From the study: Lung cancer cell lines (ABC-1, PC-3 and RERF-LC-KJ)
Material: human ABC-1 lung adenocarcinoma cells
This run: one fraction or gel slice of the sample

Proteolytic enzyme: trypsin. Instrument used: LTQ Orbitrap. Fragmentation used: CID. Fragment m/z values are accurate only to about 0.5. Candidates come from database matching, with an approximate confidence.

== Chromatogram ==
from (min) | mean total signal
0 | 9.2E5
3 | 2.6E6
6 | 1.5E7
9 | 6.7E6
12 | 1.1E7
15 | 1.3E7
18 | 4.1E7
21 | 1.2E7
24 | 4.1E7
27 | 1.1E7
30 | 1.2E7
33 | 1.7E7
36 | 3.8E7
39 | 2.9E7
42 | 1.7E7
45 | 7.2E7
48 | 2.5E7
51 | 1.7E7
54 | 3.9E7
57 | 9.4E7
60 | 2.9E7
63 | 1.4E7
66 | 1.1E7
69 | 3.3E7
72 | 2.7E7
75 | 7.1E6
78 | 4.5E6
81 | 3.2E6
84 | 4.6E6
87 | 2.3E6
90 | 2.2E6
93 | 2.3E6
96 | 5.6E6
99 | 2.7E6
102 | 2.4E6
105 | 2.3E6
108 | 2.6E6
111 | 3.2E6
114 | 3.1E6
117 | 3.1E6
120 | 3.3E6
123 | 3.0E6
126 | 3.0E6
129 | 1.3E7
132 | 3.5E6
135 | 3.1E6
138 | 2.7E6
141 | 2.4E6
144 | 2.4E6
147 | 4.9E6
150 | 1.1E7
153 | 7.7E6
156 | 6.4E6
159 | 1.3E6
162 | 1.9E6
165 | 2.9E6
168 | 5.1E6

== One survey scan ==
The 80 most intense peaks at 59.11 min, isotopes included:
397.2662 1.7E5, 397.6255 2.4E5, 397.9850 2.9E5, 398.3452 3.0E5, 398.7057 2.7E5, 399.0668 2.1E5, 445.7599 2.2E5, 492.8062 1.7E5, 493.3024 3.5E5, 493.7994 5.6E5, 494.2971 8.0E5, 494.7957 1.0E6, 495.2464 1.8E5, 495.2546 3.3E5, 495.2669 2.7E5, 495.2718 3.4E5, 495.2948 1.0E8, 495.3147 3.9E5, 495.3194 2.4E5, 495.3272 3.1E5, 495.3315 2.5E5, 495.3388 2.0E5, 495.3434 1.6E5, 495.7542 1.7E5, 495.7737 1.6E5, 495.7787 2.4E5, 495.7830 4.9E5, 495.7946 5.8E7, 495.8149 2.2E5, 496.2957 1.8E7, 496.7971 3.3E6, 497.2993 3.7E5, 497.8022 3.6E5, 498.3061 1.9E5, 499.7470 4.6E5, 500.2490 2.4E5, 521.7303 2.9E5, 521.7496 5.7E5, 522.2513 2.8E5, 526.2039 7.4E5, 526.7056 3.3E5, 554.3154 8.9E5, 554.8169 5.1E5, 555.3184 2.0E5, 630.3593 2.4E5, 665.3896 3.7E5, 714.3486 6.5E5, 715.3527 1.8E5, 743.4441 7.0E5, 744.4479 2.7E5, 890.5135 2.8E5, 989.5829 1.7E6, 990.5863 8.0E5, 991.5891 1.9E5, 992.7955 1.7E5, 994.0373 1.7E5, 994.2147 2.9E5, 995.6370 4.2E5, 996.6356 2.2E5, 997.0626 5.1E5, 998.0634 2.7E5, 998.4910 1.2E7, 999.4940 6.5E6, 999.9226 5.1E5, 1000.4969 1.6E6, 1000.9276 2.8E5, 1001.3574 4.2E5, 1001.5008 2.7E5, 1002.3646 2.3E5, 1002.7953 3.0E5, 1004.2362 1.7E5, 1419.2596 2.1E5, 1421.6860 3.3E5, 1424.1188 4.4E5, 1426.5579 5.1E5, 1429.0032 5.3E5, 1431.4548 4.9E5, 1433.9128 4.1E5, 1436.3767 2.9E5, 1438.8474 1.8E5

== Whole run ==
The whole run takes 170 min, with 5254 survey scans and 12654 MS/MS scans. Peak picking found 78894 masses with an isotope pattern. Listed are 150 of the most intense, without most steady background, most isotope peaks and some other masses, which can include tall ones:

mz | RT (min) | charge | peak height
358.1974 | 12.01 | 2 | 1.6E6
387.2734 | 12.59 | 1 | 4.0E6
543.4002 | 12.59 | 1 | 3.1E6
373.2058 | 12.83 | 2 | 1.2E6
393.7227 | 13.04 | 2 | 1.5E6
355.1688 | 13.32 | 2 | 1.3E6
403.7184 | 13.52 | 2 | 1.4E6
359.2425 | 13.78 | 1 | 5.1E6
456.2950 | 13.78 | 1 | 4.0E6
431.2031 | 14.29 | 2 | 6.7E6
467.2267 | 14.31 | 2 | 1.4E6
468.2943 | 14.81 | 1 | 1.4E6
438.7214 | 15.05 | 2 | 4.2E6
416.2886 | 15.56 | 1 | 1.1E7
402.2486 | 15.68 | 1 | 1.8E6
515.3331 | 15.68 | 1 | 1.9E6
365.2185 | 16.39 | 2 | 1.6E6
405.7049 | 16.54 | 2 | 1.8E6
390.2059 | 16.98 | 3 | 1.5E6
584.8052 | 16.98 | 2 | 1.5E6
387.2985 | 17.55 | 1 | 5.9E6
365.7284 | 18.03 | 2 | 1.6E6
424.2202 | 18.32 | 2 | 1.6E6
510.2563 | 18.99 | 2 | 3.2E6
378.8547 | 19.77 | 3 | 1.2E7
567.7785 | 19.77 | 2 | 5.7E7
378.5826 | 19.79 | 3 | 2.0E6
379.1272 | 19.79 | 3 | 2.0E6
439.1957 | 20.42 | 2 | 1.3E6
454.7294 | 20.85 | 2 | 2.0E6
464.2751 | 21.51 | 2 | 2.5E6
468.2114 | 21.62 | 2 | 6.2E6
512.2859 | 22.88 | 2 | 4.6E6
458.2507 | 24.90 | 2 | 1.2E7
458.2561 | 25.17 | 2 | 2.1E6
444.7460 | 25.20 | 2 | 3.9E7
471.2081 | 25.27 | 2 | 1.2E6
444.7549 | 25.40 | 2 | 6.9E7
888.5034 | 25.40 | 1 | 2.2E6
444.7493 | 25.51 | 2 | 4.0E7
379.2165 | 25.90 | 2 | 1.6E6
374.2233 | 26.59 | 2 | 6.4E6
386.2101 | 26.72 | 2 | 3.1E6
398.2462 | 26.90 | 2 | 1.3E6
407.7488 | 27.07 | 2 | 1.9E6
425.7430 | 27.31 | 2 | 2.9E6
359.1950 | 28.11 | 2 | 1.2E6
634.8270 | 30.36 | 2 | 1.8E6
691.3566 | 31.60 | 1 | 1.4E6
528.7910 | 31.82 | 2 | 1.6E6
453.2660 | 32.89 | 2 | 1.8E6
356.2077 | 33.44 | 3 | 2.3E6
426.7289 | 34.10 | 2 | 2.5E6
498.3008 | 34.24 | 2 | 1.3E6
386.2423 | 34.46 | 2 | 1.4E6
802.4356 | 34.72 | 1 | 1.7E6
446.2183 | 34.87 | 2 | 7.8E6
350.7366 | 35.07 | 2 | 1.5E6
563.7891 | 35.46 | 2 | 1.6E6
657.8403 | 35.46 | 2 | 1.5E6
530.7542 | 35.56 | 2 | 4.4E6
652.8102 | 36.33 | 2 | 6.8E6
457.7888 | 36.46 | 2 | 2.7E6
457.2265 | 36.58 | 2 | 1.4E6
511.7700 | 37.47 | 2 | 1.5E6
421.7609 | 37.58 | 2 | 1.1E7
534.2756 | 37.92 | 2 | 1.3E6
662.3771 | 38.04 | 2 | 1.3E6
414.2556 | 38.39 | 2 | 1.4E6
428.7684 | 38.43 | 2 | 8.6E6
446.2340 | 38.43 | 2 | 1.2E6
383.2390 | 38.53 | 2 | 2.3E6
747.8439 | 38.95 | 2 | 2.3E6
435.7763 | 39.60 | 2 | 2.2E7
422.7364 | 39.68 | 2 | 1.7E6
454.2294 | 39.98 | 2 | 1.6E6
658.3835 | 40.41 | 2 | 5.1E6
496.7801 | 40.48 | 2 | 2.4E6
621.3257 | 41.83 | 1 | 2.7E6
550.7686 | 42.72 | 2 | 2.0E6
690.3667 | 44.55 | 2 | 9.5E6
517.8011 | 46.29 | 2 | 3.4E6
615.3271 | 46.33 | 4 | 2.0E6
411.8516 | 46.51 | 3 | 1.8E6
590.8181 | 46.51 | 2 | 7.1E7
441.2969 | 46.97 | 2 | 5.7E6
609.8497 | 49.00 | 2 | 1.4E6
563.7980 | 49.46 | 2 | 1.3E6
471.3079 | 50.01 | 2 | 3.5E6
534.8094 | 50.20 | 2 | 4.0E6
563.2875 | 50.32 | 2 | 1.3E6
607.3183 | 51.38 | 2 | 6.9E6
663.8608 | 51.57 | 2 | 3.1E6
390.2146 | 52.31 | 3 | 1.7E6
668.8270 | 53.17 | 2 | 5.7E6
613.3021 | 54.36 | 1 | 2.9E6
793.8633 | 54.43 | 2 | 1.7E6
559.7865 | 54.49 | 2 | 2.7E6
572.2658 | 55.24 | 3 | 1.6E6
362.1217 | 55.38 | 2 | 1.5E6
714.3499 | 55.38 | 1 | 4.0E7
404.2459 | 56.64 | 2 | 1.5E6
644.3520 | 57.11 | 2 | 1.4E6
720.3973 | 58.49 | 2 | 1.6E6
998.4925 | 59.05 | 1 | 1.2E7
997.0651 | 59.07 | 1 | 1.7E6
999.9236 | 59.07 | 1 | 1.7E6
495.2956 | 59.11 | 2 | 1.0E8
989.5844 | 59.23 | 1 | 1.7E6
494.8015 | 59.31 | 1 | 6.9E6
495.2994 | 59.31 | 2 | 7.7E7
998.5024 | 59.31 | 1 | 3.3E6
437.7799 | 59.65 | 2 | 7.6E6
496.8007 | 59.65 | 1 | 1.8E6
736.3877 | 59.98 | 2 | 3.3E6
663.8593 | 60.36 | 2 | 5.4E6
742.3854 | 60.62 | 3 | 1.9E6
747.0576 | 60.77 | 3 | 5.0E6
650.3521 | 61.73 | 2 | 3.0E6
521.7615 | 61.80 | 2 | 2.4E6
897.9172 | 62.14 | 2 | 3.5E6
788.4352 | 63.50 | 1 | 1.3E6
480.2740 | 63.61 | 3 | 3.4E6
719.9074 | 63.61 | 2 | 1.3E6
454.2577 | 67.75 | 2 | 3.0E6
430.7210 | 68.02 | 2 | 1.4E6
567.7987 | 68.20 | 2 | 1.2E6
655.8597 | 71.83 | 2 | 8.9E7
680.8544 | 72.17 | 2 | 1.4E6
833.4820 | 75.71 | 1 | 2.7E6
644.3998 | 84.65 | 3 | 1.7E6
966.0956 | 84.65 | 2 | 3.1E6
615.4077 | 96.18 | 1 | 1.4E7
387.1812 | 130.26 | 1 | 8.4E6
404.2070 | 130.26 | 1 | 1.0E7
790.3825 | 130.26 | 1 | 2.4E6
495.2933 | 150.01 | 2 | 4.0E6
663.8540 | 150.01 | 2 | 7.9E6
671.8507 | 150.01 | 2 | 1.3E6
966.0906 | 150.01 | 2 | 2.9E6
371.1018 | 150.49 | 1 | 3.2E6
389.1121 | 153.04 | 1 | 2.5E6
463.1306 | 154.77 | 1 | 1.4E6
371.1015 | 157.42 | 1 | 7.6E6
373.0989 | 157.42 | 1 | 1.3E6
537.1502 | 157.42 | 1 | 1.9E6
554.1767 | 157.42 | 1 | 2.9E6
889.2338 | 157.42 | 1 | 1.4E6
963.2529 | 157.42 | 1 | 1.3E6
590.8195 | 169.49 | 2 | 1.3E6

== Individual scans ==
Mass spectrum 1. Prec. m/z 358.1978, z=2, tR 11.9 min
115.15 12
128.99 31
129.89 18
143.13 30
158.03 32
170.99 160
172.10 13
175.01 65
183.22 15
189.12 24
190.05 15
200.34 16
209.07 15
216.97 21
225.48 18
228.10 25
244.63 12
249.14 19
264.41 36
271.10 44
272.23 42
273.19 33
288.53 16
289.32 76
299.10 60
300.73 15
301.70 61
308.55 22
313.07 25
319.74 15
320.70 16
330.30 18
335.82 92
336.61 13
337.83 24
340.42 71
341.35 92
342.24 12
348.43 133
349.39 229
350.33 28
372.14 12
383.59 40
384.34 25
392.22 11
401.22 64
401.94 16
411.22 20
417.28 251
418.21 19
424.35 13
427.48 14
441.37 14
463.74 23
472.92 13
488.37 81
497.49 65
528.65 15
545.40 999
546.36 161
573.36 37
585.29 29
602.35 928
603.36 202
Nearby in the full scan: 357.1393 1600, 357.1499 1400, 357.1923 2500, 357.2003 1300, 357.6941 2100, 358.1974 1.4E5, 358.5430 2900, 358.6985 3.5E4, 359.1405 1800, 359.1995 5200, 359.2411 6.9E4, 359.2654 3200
ID: IGGAQNR (0.99)
Marked peaks: y2 (289.32), y3 (417.28), y4 (488.37), y5 (545.40), y6 (602.35), b2 (170.99), b3 (228.10), b4 (299.10), y6-NH3 (585.29), a2 (143.13), precursor-H2O++ (349.39), y3 13C (418.21), y5 13C (546.36), y6 13C (603.36)

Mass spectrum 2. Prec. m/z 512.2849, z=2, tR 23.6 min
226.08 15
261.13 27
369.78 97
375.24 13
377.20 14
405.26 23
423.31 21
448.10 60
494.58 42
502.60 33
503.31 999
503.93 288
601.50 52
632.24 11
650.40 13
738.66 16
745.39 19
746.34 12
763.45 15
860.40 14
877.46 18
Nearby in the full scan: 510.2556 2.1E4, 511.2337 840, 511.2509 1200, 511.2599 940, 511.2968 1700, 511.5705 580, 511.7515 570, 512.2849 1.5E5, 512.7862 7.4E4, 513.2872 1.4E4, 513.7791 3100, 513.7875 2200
ID: EGVHGGLINK (0.99)
Marked peaks: y2 (261.13), y6 (601.50), y7++ (369.78), y9++ (448.10), b4 (423.31), b7 (650.40), b8 (763.45), b4-H2O (405.26), precursor-H2O++ (503.31)

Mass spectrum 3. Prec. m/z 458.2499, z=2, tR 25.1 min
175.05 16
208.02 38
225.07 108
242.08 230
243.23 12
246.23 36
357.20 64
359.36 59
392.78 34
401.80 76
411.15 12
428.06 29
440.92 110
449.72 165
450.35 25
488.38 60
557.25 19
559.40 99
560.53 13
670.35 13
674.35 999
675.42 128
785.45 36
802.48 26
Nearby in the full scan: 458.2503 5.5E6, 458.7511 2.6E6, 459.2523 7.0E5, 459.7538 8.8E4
ID: LQDAEIAR (0.99)
Marked peaks: y1 (175.05), y2 (246.23), y3 (359.36), y4 (488.38), y5 (559.40), y6 (674.35), y7 (802.48), y7++ (401.80), b2 (242.08), b3 (357.20), b4 (428.06), b5 (557.25), b6 (670.35), y7-NH3 (785.45), y7-H2O++ (392.78), b2-NH3 (225.07), y5 13C (560.53), y6 13C (675.42)

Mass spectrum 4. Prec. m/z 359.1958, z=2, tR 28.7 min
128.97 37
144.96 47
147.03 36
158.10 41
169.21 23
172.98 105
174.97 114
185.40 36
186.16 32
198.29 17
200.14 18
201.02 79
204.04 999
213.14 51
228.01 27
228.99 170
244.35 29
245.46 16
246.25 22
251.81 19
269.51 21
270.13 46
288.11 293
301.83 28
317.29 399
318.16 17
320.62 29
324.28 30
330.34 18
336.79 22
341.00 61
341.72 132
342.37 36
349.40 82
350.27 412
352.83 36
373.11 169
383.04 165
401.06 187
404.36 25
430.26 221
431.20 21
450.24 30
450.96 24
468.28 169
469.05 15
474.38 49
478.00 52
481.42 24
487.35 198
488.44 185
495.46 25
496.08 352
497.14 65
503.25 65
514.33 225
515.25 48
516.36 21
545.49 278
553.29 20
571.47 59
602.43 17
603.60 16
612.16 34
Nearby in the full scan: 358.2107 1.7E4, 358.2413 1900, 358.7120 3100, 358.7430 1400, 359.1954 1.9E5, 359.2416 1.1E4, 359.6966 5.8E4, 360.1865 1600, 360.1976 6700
ID: DGDILGK (0.99)
Marked peaks: y1 (147.03), y2 (204.04), y3 (317.29), y4 (430.26), y5 (545.49), b2 (172.98), b3 (288.11), b4 (401.06), b5 (514.33), b3-H2O (270.13), b4-H2O (383.04), precursor-H2O++ (350.27), y4 13C (431.20), b5 13C (515.25)

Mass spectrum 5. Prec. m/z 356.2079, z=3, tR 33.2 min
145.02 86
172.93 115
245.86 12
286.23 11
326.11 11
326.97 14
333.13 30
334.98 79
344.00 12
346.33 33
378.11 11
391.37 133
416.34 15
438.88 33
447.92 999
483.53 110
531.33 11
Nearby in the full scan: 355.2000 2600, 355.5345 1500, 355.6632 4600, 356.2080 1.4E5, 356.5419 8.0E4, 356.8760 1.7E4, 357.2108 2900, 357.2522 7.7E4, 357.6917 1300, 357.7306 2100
ID: TALIHDGLAR (0.99)
Marked peaks: y5 (531.33), y6++ (334.98), y7++ (391.37), y8++ (447.92), y9++ (483.53), b2 (172.93), b3 (286.23), y8-H2O++ (438.88), a2 (145.02)

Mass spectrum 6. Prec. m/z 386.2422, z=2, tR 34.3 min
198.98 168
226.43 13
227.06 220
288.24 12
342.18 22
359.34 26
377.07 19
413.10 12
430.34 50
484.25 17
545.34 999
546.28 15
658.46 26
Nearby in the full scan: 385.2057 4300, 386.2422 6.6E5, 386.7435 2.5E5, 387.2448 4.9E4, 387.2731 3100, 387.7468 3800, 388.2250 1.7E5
ID: IIDAALR (0.99)
Marked peaks: y2 (288.24), y3 (359.34), y4 (430.34), y5 (545.34), y6 (658.46), b2 (227.06), b5 (484.25), a2 (198.98), y5 13C (546.28)

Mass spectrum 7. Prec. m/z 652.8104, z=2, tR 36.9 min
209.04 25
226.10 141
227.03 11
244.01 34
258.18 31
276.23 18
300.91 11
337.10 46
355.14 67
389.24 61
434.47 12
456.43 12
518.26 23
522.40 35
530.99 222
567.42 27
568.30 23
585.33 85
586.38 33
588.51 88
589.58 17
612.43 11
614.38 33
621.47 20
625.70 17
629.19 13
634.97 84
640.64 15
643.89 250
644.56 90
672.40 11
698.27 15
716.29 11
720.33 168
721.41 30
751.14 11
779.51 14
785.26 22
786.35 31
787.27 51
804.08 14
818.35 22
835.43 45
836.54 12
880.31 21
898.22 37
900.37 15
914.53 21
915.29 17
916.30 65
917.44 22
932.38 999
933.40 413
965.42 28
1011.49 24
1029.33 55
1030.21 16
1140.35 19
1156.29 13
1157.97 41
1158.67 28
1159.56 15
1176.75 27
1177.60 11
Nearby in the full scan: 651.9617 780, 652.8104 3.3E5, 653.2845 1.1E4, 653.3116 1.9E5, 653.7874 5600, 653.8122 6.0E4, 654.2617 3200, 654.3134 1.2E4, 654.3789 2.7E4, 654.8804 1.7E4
ID: [Acetyl]-SDKPDMAEIEK (0.99)
Marked peaks: y3 (389.24), y4 (518.26), y6 (720.33), y7 (835.43), y8 (932.38), y9++ (530.99), y10++ (588.51), b5 (585.33), b6 (716.29), b7 (787.27), b8 (916.30), b9 (1029.33), y2-H2O (258.18), y7-NH3 (818.35), y8-H2O (914.53), b3-H2O (355.14), b9-H2O (1011.49), precursor-H2O++ (643.89), precursor-NH3++ (644.56), b5 13C (586.38), y6 13C (721.41), y7 13C (836.54), b8 13C (917.44), y8 13C (933.40), b9 13C (1030.21)

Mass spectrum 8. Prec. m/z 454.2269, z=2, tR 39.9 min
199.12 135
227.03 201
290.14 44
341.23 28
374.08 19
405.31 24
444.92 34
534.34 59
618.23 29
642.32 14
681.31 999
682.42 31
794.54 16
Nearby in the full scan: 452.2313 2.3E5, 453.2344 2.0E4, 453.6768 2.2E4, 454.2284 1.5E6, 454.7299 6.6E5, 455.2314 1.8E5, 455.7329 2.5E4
ID: IIFEDDR (0.90)
Marked peaks: y2 (290.14), y3 (405.31), y4 (534.34), y5 (681.31), y5++ (341.23), b2 (227.03), b5 (618.23), a2 (199.12), y5 13C (682.42)

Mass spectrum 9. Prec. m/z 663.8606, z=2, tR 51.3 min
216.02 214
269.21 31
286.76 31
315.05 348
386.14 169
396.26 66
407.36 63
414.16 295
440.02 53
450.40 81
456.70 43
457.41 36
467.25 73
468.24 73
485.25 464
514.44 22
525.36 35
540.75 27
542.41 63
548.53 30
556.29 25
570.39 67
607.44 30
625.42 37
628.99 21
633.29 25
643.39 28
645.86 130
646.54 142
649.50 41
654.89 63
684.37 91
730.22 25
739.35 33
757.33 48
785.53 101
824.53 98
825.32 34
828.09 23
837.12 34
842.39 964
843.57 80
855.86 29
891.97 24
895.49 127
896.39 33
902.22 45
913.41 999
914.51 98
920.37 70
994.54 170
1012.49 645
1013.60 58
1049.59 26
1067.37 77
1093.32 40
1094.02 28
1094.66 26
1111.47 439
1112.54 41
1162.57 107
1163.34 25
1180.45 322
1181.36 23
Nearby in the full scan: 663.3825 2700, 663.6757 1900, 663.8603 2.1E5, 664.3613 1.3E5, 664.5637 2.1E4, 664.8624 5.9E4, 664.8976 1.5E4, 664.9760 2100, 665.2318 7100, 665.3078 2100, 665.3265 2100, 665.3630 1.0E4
ID: SQVVAGTNYFIK (0.99)
Marked peaks: y4 (570.39), y5 (684.37), y6 (785.53), y7 (842.39), y8 (913.41), y9 (1012.49), y10 (1111.47), y10++ (556.29), b2 (216.02), b3 (315.05), b4 (414.16), b5 (485.25), b7 (643.39), b8 (757.33), b9 (920.37), b10 (1067.37), b11 (1180.45), y8-H2O (895.49), y9-H2O (994.54), b4-H2O (396.26), b5-H2O (467.25), b8-H2O (739.35), b11-H2O (1162.57), a4 (386.14), precursor-H2O++ (654.89), y7 13C (843.57), y8 13C (914.51), y9 13C (1013.60), y10 13C (1112.54), b11 13C (1181.36)

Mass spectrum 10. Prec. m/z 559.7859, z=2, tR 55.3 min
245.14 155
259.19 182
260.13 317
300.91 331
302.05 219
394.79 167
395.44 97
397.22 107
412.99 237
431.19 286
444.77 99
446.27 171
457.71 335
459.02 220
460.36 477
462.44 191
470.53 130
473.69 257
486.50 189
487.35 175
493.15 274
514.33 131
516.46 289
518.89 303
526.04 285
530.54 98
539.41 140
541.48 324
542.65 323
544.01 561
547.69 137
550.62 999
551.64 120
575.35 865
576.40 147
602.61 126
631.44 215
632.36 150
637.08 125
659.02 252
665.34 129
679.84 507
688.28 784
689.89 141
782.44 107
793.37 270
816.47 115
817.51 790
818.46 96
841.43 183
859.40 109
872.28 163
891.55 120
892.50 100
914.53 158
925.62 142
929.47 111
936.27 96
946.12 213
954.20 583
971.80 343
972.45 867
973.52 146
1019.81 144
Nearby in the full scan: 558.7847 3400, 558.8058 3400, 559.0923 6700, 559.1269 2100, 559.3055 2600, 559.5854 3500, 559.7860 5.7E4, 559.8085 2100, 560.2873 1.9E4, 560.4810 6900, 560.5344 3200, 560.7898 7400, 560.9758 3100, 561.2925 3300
ID: GDEELDSLIK (0.99)
Marked peaks: y2 (260.13), y4 (460.36), y5 (575.35), y6 (688.28), y7 (817.51), b4 (431.19), b5 (544.01), b8 (859.40), b9 (972.45), y8-NH3 (929.47), b4-H2O (412.99), b8-H2O (841.43), precursor-H2O++ (550.62), y5 13C (576.40), y7 13C (818.46), b9 13C (973.52)

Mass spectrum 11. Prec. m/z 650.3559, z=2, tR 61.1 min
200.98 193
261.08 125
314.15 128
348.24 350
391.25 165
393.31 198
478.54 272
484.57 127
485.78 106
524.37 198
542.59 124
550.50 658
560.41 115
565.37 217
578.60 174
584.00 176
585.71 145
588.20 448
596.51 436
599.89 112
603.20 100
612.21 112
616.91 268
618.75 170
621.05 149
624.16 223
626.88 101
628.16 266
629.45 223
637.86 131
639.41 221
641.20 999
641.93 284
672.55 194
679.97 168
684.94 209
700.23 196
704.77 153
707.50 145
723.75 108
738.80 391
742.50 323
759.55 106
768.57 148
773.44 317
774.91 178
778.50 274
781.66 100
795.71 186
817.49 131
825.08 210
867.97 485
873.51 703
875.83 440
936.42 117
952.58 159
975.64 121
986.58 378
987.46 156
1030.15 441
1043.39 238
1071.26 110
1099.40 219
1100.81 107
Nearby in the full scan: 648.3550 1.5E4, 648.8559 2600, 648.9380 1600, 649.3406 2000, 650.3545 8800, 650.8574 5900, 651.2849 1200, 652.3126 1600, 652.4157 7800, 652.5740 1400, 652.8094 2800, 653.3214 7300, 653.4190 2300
ID: SLIINTFYSNK (0.99)
Marked peaks: y2 (261.08), y3 (348.24), y6 (759.55), y7 (873.51), y8 (986.58), y9++ (550.50), b2 (200.98), b3 (314.15), b8 (952.58), b5-NH3 (524.37), precursor-H2O++ (641.20), y8 13C (987.46)

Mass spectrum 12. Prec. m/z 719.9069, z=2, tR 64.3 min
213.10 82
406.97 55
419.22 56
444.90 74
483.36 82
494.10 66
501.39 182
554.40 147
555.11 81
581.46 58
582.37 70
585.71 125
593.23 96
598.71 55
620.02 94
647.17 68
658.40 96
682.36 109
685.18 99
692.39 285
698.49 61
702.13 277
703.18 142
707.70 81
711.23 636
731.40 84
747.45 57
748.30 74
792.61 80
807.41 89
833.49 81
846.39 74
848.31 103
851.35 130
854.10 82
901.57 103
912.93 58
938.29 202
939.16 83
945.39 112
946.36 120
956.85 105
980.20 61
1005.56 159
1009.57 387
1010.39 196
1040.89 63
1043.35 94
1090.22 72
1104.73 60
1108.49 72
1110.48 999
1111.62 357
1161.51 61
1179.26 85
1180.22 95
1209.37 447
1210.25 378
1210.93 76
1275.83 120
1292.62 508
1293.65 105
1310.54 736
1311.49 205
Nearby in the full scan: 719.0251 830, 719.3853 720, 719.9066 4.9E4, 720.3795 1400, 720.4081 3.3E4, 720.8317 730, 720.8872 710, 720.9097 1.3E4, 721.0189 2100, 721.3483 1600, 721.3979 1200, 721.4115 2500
ID: KTVTAMDVVYALK (0.99)
Marked peaks: y4 (494.10), y5 (593.23), y6 (692.39), y7 (807.41), y8 (938.29), y9 (1009.57), y10 (1110.48), y11 (1209.37), y12 (1310.54), b5 (501.39), b7 (747.45), b8 (846.39), b9 (945.39), b10 (1108.49), b12 (1292.62), b2-NH3 (213.10), b5-H2O (483.36), b11-H2O (1161.51), precursor-H2O++ (711.23), y8 13C (939.16), y9 13C (1010.39), y10 13C (1111.62), y11 13C (1210.25), b12 13C (1293.65), y12 13C (1311.49)

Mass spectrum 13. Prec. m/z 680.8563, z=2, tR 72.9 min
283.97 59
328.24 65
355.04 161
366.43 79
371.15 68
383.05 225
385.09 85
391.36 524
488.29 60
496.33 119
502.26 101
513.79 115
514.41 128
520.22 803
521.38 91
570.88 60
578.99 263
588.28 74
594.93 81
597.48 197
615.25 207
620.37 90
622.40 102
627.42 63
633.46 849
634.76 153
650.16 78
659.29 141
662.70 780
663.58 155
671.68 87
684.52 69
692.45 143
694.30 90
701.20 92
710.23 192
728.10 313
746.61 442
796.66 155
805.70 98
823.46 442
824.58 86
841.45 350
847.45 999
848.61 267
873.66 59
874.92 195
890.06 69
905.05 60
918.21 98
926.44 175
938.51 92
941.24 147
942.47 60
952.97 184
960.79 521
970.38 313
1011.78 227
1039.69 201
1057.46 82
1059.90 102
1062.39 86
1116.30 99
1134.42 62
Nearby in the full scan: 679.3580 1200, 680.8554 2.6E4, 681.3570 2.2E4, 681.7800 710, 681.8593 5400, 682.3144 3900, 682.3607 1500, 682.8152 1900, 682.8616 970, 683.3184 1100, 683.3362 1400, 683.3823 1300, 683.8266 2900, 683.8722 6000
ID: EGDVLTLLESER (0.99)
Marked peaks: y3 (391.36), y4 (520.22), y5 (633.46), y6 (746.61), y7 (847.45), y8 (960.79), b5 (514.41), b6 (615.25), b8 (841.45), b9 (970.38), b10 (1057.46), y4-H2O (502.26), b3-H2O (283.97), b4-H2O (383.05), b5-H2O (496.33), b7-H2O (710.23), b8-H2O (823.46), precursor-H2O++ (671.68), y4 13C (521.38), b8-H2O 13C (824.58), y7 13C (848.61)

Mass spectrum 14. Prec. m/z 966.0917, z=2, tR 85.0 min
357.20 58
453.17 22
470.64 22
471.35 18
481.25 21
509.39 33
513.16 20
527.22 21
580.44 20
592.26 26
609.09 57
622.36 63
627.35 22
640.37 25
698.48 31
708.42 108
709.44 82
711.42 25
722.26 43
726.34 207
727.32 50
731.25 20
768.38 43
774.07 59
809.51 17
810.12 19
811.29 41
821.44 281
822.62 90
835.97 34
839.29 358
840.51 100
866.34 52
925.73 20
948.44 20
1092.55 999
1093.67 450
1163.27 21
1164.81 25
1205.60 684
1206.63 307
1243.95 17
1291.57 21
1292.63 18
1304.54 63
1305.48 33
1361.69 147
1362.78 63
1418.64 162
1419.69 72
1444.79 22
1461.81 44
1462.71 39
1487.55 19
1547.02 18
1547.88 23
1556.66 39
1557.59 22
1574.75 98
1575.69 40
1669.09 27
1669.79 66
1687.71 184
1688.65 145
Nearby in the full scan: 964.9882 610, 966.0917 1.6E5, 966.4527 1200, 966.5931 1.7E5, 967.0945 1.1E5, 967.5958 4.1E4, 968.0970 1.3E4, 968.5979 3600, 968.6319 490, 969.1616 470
ID: VTIAQGGVLPNIQAVLLPK (0.99)
Marked peaks: y6 (640.37), y7 (768.38), y10 (1092.55), y11 (1205.60), y12 (1304.54), y13 (1361.69), y14 (1418.64), y15++ (774.07), b5 (513.16), b7 (627.35), b8 (726.34), b9 (839.29), b13 (1291.57), b15 (1461.81), b16 (1574.75), b17 (1687.71), y4-NH3 (453.17), y6-H2O (622.36), b7-H2O (609.09), b8-H2O (708.42), b9-H2O (821.44), b15-NH3 (1444.79), b16-H2O (1556.66), b17-H2O (1669.79), a9 (811.29), b8 13C (727.32), b9-H2O 13C (822.62), y10 13C (1093.67), y11 13C (1206.63), b13 13C (1292.63), y12 13C (1305.48), y14 13C (1419.69), b15 13C (1462.71), b16-H2O 13C (1557.59), b16 13C (1575.69), b17 13C (1688.65)

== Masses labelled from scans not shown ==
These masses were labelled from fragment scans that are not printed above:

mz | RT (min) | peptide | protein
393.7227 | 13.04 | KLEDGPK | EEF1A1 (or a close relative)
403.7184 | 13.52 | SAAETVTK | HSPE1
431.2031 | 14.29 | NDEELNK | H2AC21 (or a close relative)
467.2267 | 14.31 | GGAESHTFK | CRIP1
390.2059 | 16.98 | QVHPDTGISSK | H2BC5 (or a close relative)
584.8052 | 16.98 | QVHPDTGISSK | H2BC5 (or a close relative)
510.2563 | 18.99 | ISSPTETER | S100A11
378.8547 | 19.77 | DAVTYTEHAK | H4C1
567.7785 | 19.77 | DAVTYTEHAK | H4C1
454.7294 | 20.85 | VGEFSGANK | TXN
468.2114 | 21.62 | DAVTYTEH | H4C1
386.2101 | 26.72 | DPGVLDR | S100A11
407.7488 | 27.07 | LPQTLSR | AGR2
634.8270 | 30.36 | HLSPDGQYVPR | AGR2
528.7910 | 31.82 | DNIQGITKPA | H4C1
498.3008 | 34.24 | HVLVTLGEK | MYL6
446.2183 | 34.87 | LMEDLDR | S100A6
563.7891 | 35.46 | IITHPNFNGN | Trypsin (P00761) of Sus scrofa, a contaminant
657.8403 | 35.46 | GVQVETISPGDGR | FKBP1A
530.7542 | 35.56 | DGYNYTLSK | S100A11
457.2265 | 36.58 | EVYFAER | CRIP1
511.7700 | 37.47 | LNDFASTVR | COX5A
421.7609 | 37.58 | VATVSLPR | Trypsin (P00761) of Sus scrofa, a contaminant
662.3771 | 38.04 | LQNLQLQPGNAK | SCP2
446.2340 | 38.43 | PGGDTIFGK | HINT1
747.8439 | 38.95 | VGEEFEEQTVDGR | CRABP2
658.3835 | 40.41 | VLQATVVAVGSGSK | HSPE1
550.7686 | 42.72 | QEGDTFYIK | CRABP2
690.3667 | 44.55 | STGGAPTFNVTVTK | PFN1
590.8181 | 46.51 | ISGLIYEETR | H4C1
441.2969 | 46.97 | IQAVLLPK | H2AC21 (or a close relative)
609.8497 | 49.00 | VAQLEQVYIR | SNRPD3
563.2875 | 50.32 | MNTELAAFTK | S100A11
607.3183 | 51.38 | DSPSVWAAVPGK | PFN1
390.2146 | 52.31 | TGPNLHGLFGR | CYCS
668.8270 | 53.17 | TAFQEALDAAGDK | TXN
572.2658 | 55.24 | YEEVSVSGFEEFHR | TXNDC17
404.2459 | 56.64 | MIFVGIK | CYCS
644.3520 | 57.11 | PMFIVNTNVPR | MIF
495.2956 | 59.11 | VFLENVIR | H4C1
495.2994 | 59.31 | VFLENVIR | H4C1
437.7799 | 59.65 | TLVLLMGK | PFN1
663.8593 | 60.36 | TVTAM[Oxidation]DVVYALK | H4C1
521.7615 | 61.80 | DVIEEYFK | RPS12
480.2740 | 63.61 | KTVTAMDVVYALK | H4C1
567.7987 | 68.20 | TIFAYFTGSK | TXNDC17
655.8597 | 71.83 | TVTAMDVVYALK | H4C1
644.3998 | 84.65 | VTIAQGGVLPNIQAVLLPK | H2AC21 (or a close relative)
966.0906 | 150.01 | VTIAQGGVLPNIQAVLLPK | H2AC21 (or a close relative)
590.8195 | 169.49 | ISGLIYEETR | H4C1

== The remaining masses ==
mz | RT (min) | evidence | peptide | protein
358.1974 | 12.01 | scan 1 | IGGAQNR | MIF
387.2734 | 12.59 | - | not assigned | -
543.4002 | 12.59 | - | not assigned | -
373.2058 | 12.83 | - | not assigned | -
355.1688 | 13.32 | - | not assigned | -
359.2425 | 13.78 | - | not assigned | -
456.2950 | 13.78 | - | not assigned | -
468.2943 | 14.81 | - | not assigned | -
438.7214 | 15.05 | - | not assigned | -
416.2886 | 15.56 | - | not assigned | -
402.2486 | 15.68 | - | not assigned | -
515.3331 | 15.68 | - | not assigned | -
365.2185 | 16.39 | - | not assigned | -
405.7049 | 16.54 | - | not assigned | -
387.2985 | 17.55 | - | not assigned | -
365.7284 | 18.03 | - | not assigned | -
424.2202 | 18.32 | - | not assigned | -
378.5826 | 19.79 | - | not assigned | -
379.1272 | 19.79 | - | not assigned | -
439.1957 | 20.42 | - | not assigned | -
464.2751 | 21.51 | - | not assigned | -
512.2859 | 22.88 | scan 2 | EGVHGGLINK | PFN1
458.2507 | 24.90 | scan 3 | LQDAEIAR | S100A6
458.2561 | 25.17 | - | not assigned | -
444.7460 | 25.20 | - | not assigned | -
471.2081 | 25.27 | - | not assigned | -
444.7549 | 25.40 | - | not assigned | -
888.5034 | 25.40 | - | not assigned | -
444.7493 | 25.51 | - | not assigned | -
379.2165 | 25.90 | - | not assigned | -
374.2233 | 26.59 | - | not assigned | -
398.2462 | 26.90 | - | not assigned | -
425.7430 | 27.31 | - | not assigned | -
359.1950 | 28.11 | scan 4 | DGDILGK | HSPE1 (or a close relative)
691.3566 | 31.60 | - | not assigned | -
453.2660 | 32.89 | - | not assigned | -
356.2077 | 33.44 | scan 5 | TALIHDGLAR | RPS12
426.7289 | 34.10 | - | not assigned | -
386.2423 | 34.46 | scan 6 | IIDAALR | COX5A
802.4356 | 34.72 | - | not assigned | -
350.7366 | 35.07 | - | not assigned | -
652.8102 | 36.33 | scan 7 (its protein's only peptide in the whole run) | [Acetyl]-SDKPDMAEIEK | TMSB4X (rests on one peptide)
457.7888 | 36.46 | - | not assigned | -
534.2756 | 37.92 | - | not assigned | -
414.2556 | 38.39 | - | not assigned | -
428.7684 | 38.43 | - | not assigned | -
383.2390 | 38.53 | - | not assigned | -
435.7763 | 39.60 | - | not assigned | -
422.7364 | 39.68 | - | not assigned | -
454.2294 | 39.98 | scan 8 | IIFEDDR | HINT1
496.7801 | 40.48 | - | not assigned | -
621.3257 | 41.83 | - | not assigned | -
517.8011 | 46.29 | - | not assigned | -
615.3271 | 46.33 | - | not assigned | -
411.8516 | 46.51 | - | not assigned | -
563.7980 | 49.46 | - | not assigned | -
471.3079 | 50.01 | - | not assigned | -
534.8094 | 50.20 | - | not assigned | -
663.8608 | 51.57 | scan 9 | SQVVAGTNYFIK | CSTB
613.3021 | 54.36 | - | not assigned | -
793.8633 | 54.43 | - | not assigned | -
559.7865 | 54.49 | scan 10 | GDEELDSLIK | H2AZ1 (or a close relative)
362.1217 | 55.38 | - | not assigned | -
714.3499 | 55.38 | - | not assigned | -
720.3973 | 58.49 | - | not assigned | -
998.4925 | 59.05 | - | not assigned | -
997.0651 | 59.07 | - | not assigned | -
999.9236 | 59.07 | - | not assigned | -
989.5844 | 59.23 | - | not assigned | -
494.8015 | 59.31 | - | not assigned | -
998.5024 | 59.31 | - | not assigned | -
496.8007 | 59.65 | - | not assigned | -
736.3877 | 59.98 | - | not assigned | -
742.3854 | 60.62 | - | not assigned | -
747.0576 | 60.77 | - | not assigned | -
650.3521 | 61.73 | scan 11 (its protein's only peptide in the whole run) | SLIINTFYSNK | HSP90AB1 (or a close relative) (rests on one peptide)
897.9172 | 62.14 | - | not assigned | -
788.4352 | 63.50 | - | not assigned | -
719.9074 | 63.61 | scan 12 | KTVTAMDVVYALK | H4C1
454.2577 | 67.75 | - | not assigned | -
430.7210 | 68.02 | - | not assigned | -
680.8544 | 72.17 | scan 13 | EGDVLTLLESER | RPS28
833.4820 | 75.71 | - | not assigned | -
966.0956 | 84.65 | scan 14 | VTIAQGGVLPNIQAVLLPK | H2AC21 (or a close relative)
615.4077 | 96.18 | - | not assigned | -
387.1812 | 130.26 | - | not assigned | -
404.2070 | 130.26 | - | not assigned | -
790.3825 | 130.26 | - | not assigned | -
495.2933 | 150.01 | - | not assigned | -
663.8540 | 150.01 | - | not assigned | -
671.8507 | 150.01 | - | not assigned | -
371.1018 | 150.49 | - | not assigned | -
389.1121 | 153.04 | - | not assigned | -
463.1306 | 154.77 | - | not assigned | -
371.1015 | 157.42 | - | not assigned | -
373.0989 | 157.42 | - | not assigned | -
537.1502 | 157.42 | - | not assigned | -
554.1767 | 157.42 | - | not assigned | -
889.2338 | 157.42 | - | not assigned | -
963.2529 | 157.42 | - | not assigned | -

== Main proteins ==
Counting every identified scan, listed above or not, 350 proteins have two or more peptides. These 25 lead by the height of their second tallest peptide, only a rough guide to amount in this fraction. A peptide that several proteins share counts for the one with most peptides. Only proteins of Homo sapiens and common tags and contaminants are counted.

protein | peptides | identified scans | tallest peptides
Histone H4 (H4C1, P62805) | 18 | 515 | 1.0E8 8.9E7 7.1E7
Protein S100-A6 (S100A6, P06703) | 6 | 16 | 1.2E7 7.8E6 4.8E5
Profilin-1 (PFN1, P07737) | 13 | 125 | 9.5E6 7.6E6 6.9E6
Histone H2A type 2-B (H2AC21, Q8IUE6) | 10 | 192 | 2.0E7 6.7E6 5.7E6
10 kDa heat shock protein, mitochondrial (HSPE1, P61604) | 8 | 26 | 5.1E6 5.0E6 3.5E6
Protein S100-A11 (S100A11, P31949) | 7 | 20 | 4.4E6 3.2E6 3.1E6
Cystatin-B (CSTB, P04080) | 9 | 30 | 3.7E6 3.1E6 1.2E6
Trypsin (P00761, Sus scrofa), a common contaminant | 10 | 45 | 1.1E7 2.7E6 1.6E6
Small ribosomal subunit protein eS12 (RPS12, P25398) | 3 | 17 | 2.4E6 2.3E6 2.3E5
Cellular retinoic acid-binding protein 2 (CRABP2, P29373) | 5 | 15 | 3.9E6 2.3E6 2.0E6
Histone H2B type 1-D (H2BC5, P58876) (or a close relative) | 9 | 90 | 6.3E6 2.0E6 1.9E6
Thioredoxin (TXN, P10599) | 4 | 19 | 5.7E6 2.0E6 2.0E5
Anterior gradient protein 2 homolog (AGR2, O95994) | 8 | 78 | 1.9E6 1.8E6 1.2E6
Cytochrome c (CYCS, P99999) | 6 | 12 | 1.7E6 1.5E6 9.1E5
Macrophage migration inhibitory factor (MIF, P14174) | 8 | 18 | 1.6E6 1.4E6 4.4E5
Cytochrome c oxidase subunit 5A, mitochondrial (COX5A, P20674) | 9 | 17 | 1.5E6 1.4E6 9.0E5
Cysteine-rich protein 1 (CRIP1, P50238) | 4 | 4 | 1.4E6 1.4E6 2.3E5
Myosin light polypeptide 6 (MYL6, P60660) | 9 | 14 | 1.8E6 1.3E6 9.1E5
Thioredoxin domain-containing protein 17 (TXNDC17, Q9BRA2) | 3 | 16 | 1.6E6 1.2E6 9.9E4
Adenosine 5'-monophosphoramidase HINT1 (HINT1, P49773) | 10 | 14 | 1.6E6 1.2E6 1.8E5
Elongation factor 1-alpha 1 (EEF1A1, P68104) (or a close relative) | 8 | 12 | 1.5E6 1.1E6 5.9E5
Small ribosomal subunit protein eS28 (RPS28, P62857) | 3 | 7 | 1.4E6 9.9E5 6.4E4
Cytochrome c oxidase subunit 6C (COX6C, P09669) | 2 | 2 | 9.7E5 8.8E5
Protein S100-A10 (S100A10, P60903) | 6 | 11 | 1.0E6 8.4E5 5.7E5
Cytochrome c oxidase subunit 5B, mitochondrial (COX5B, P10606) | 7 | 13 | 8.7E5 8.2E5 8.2E5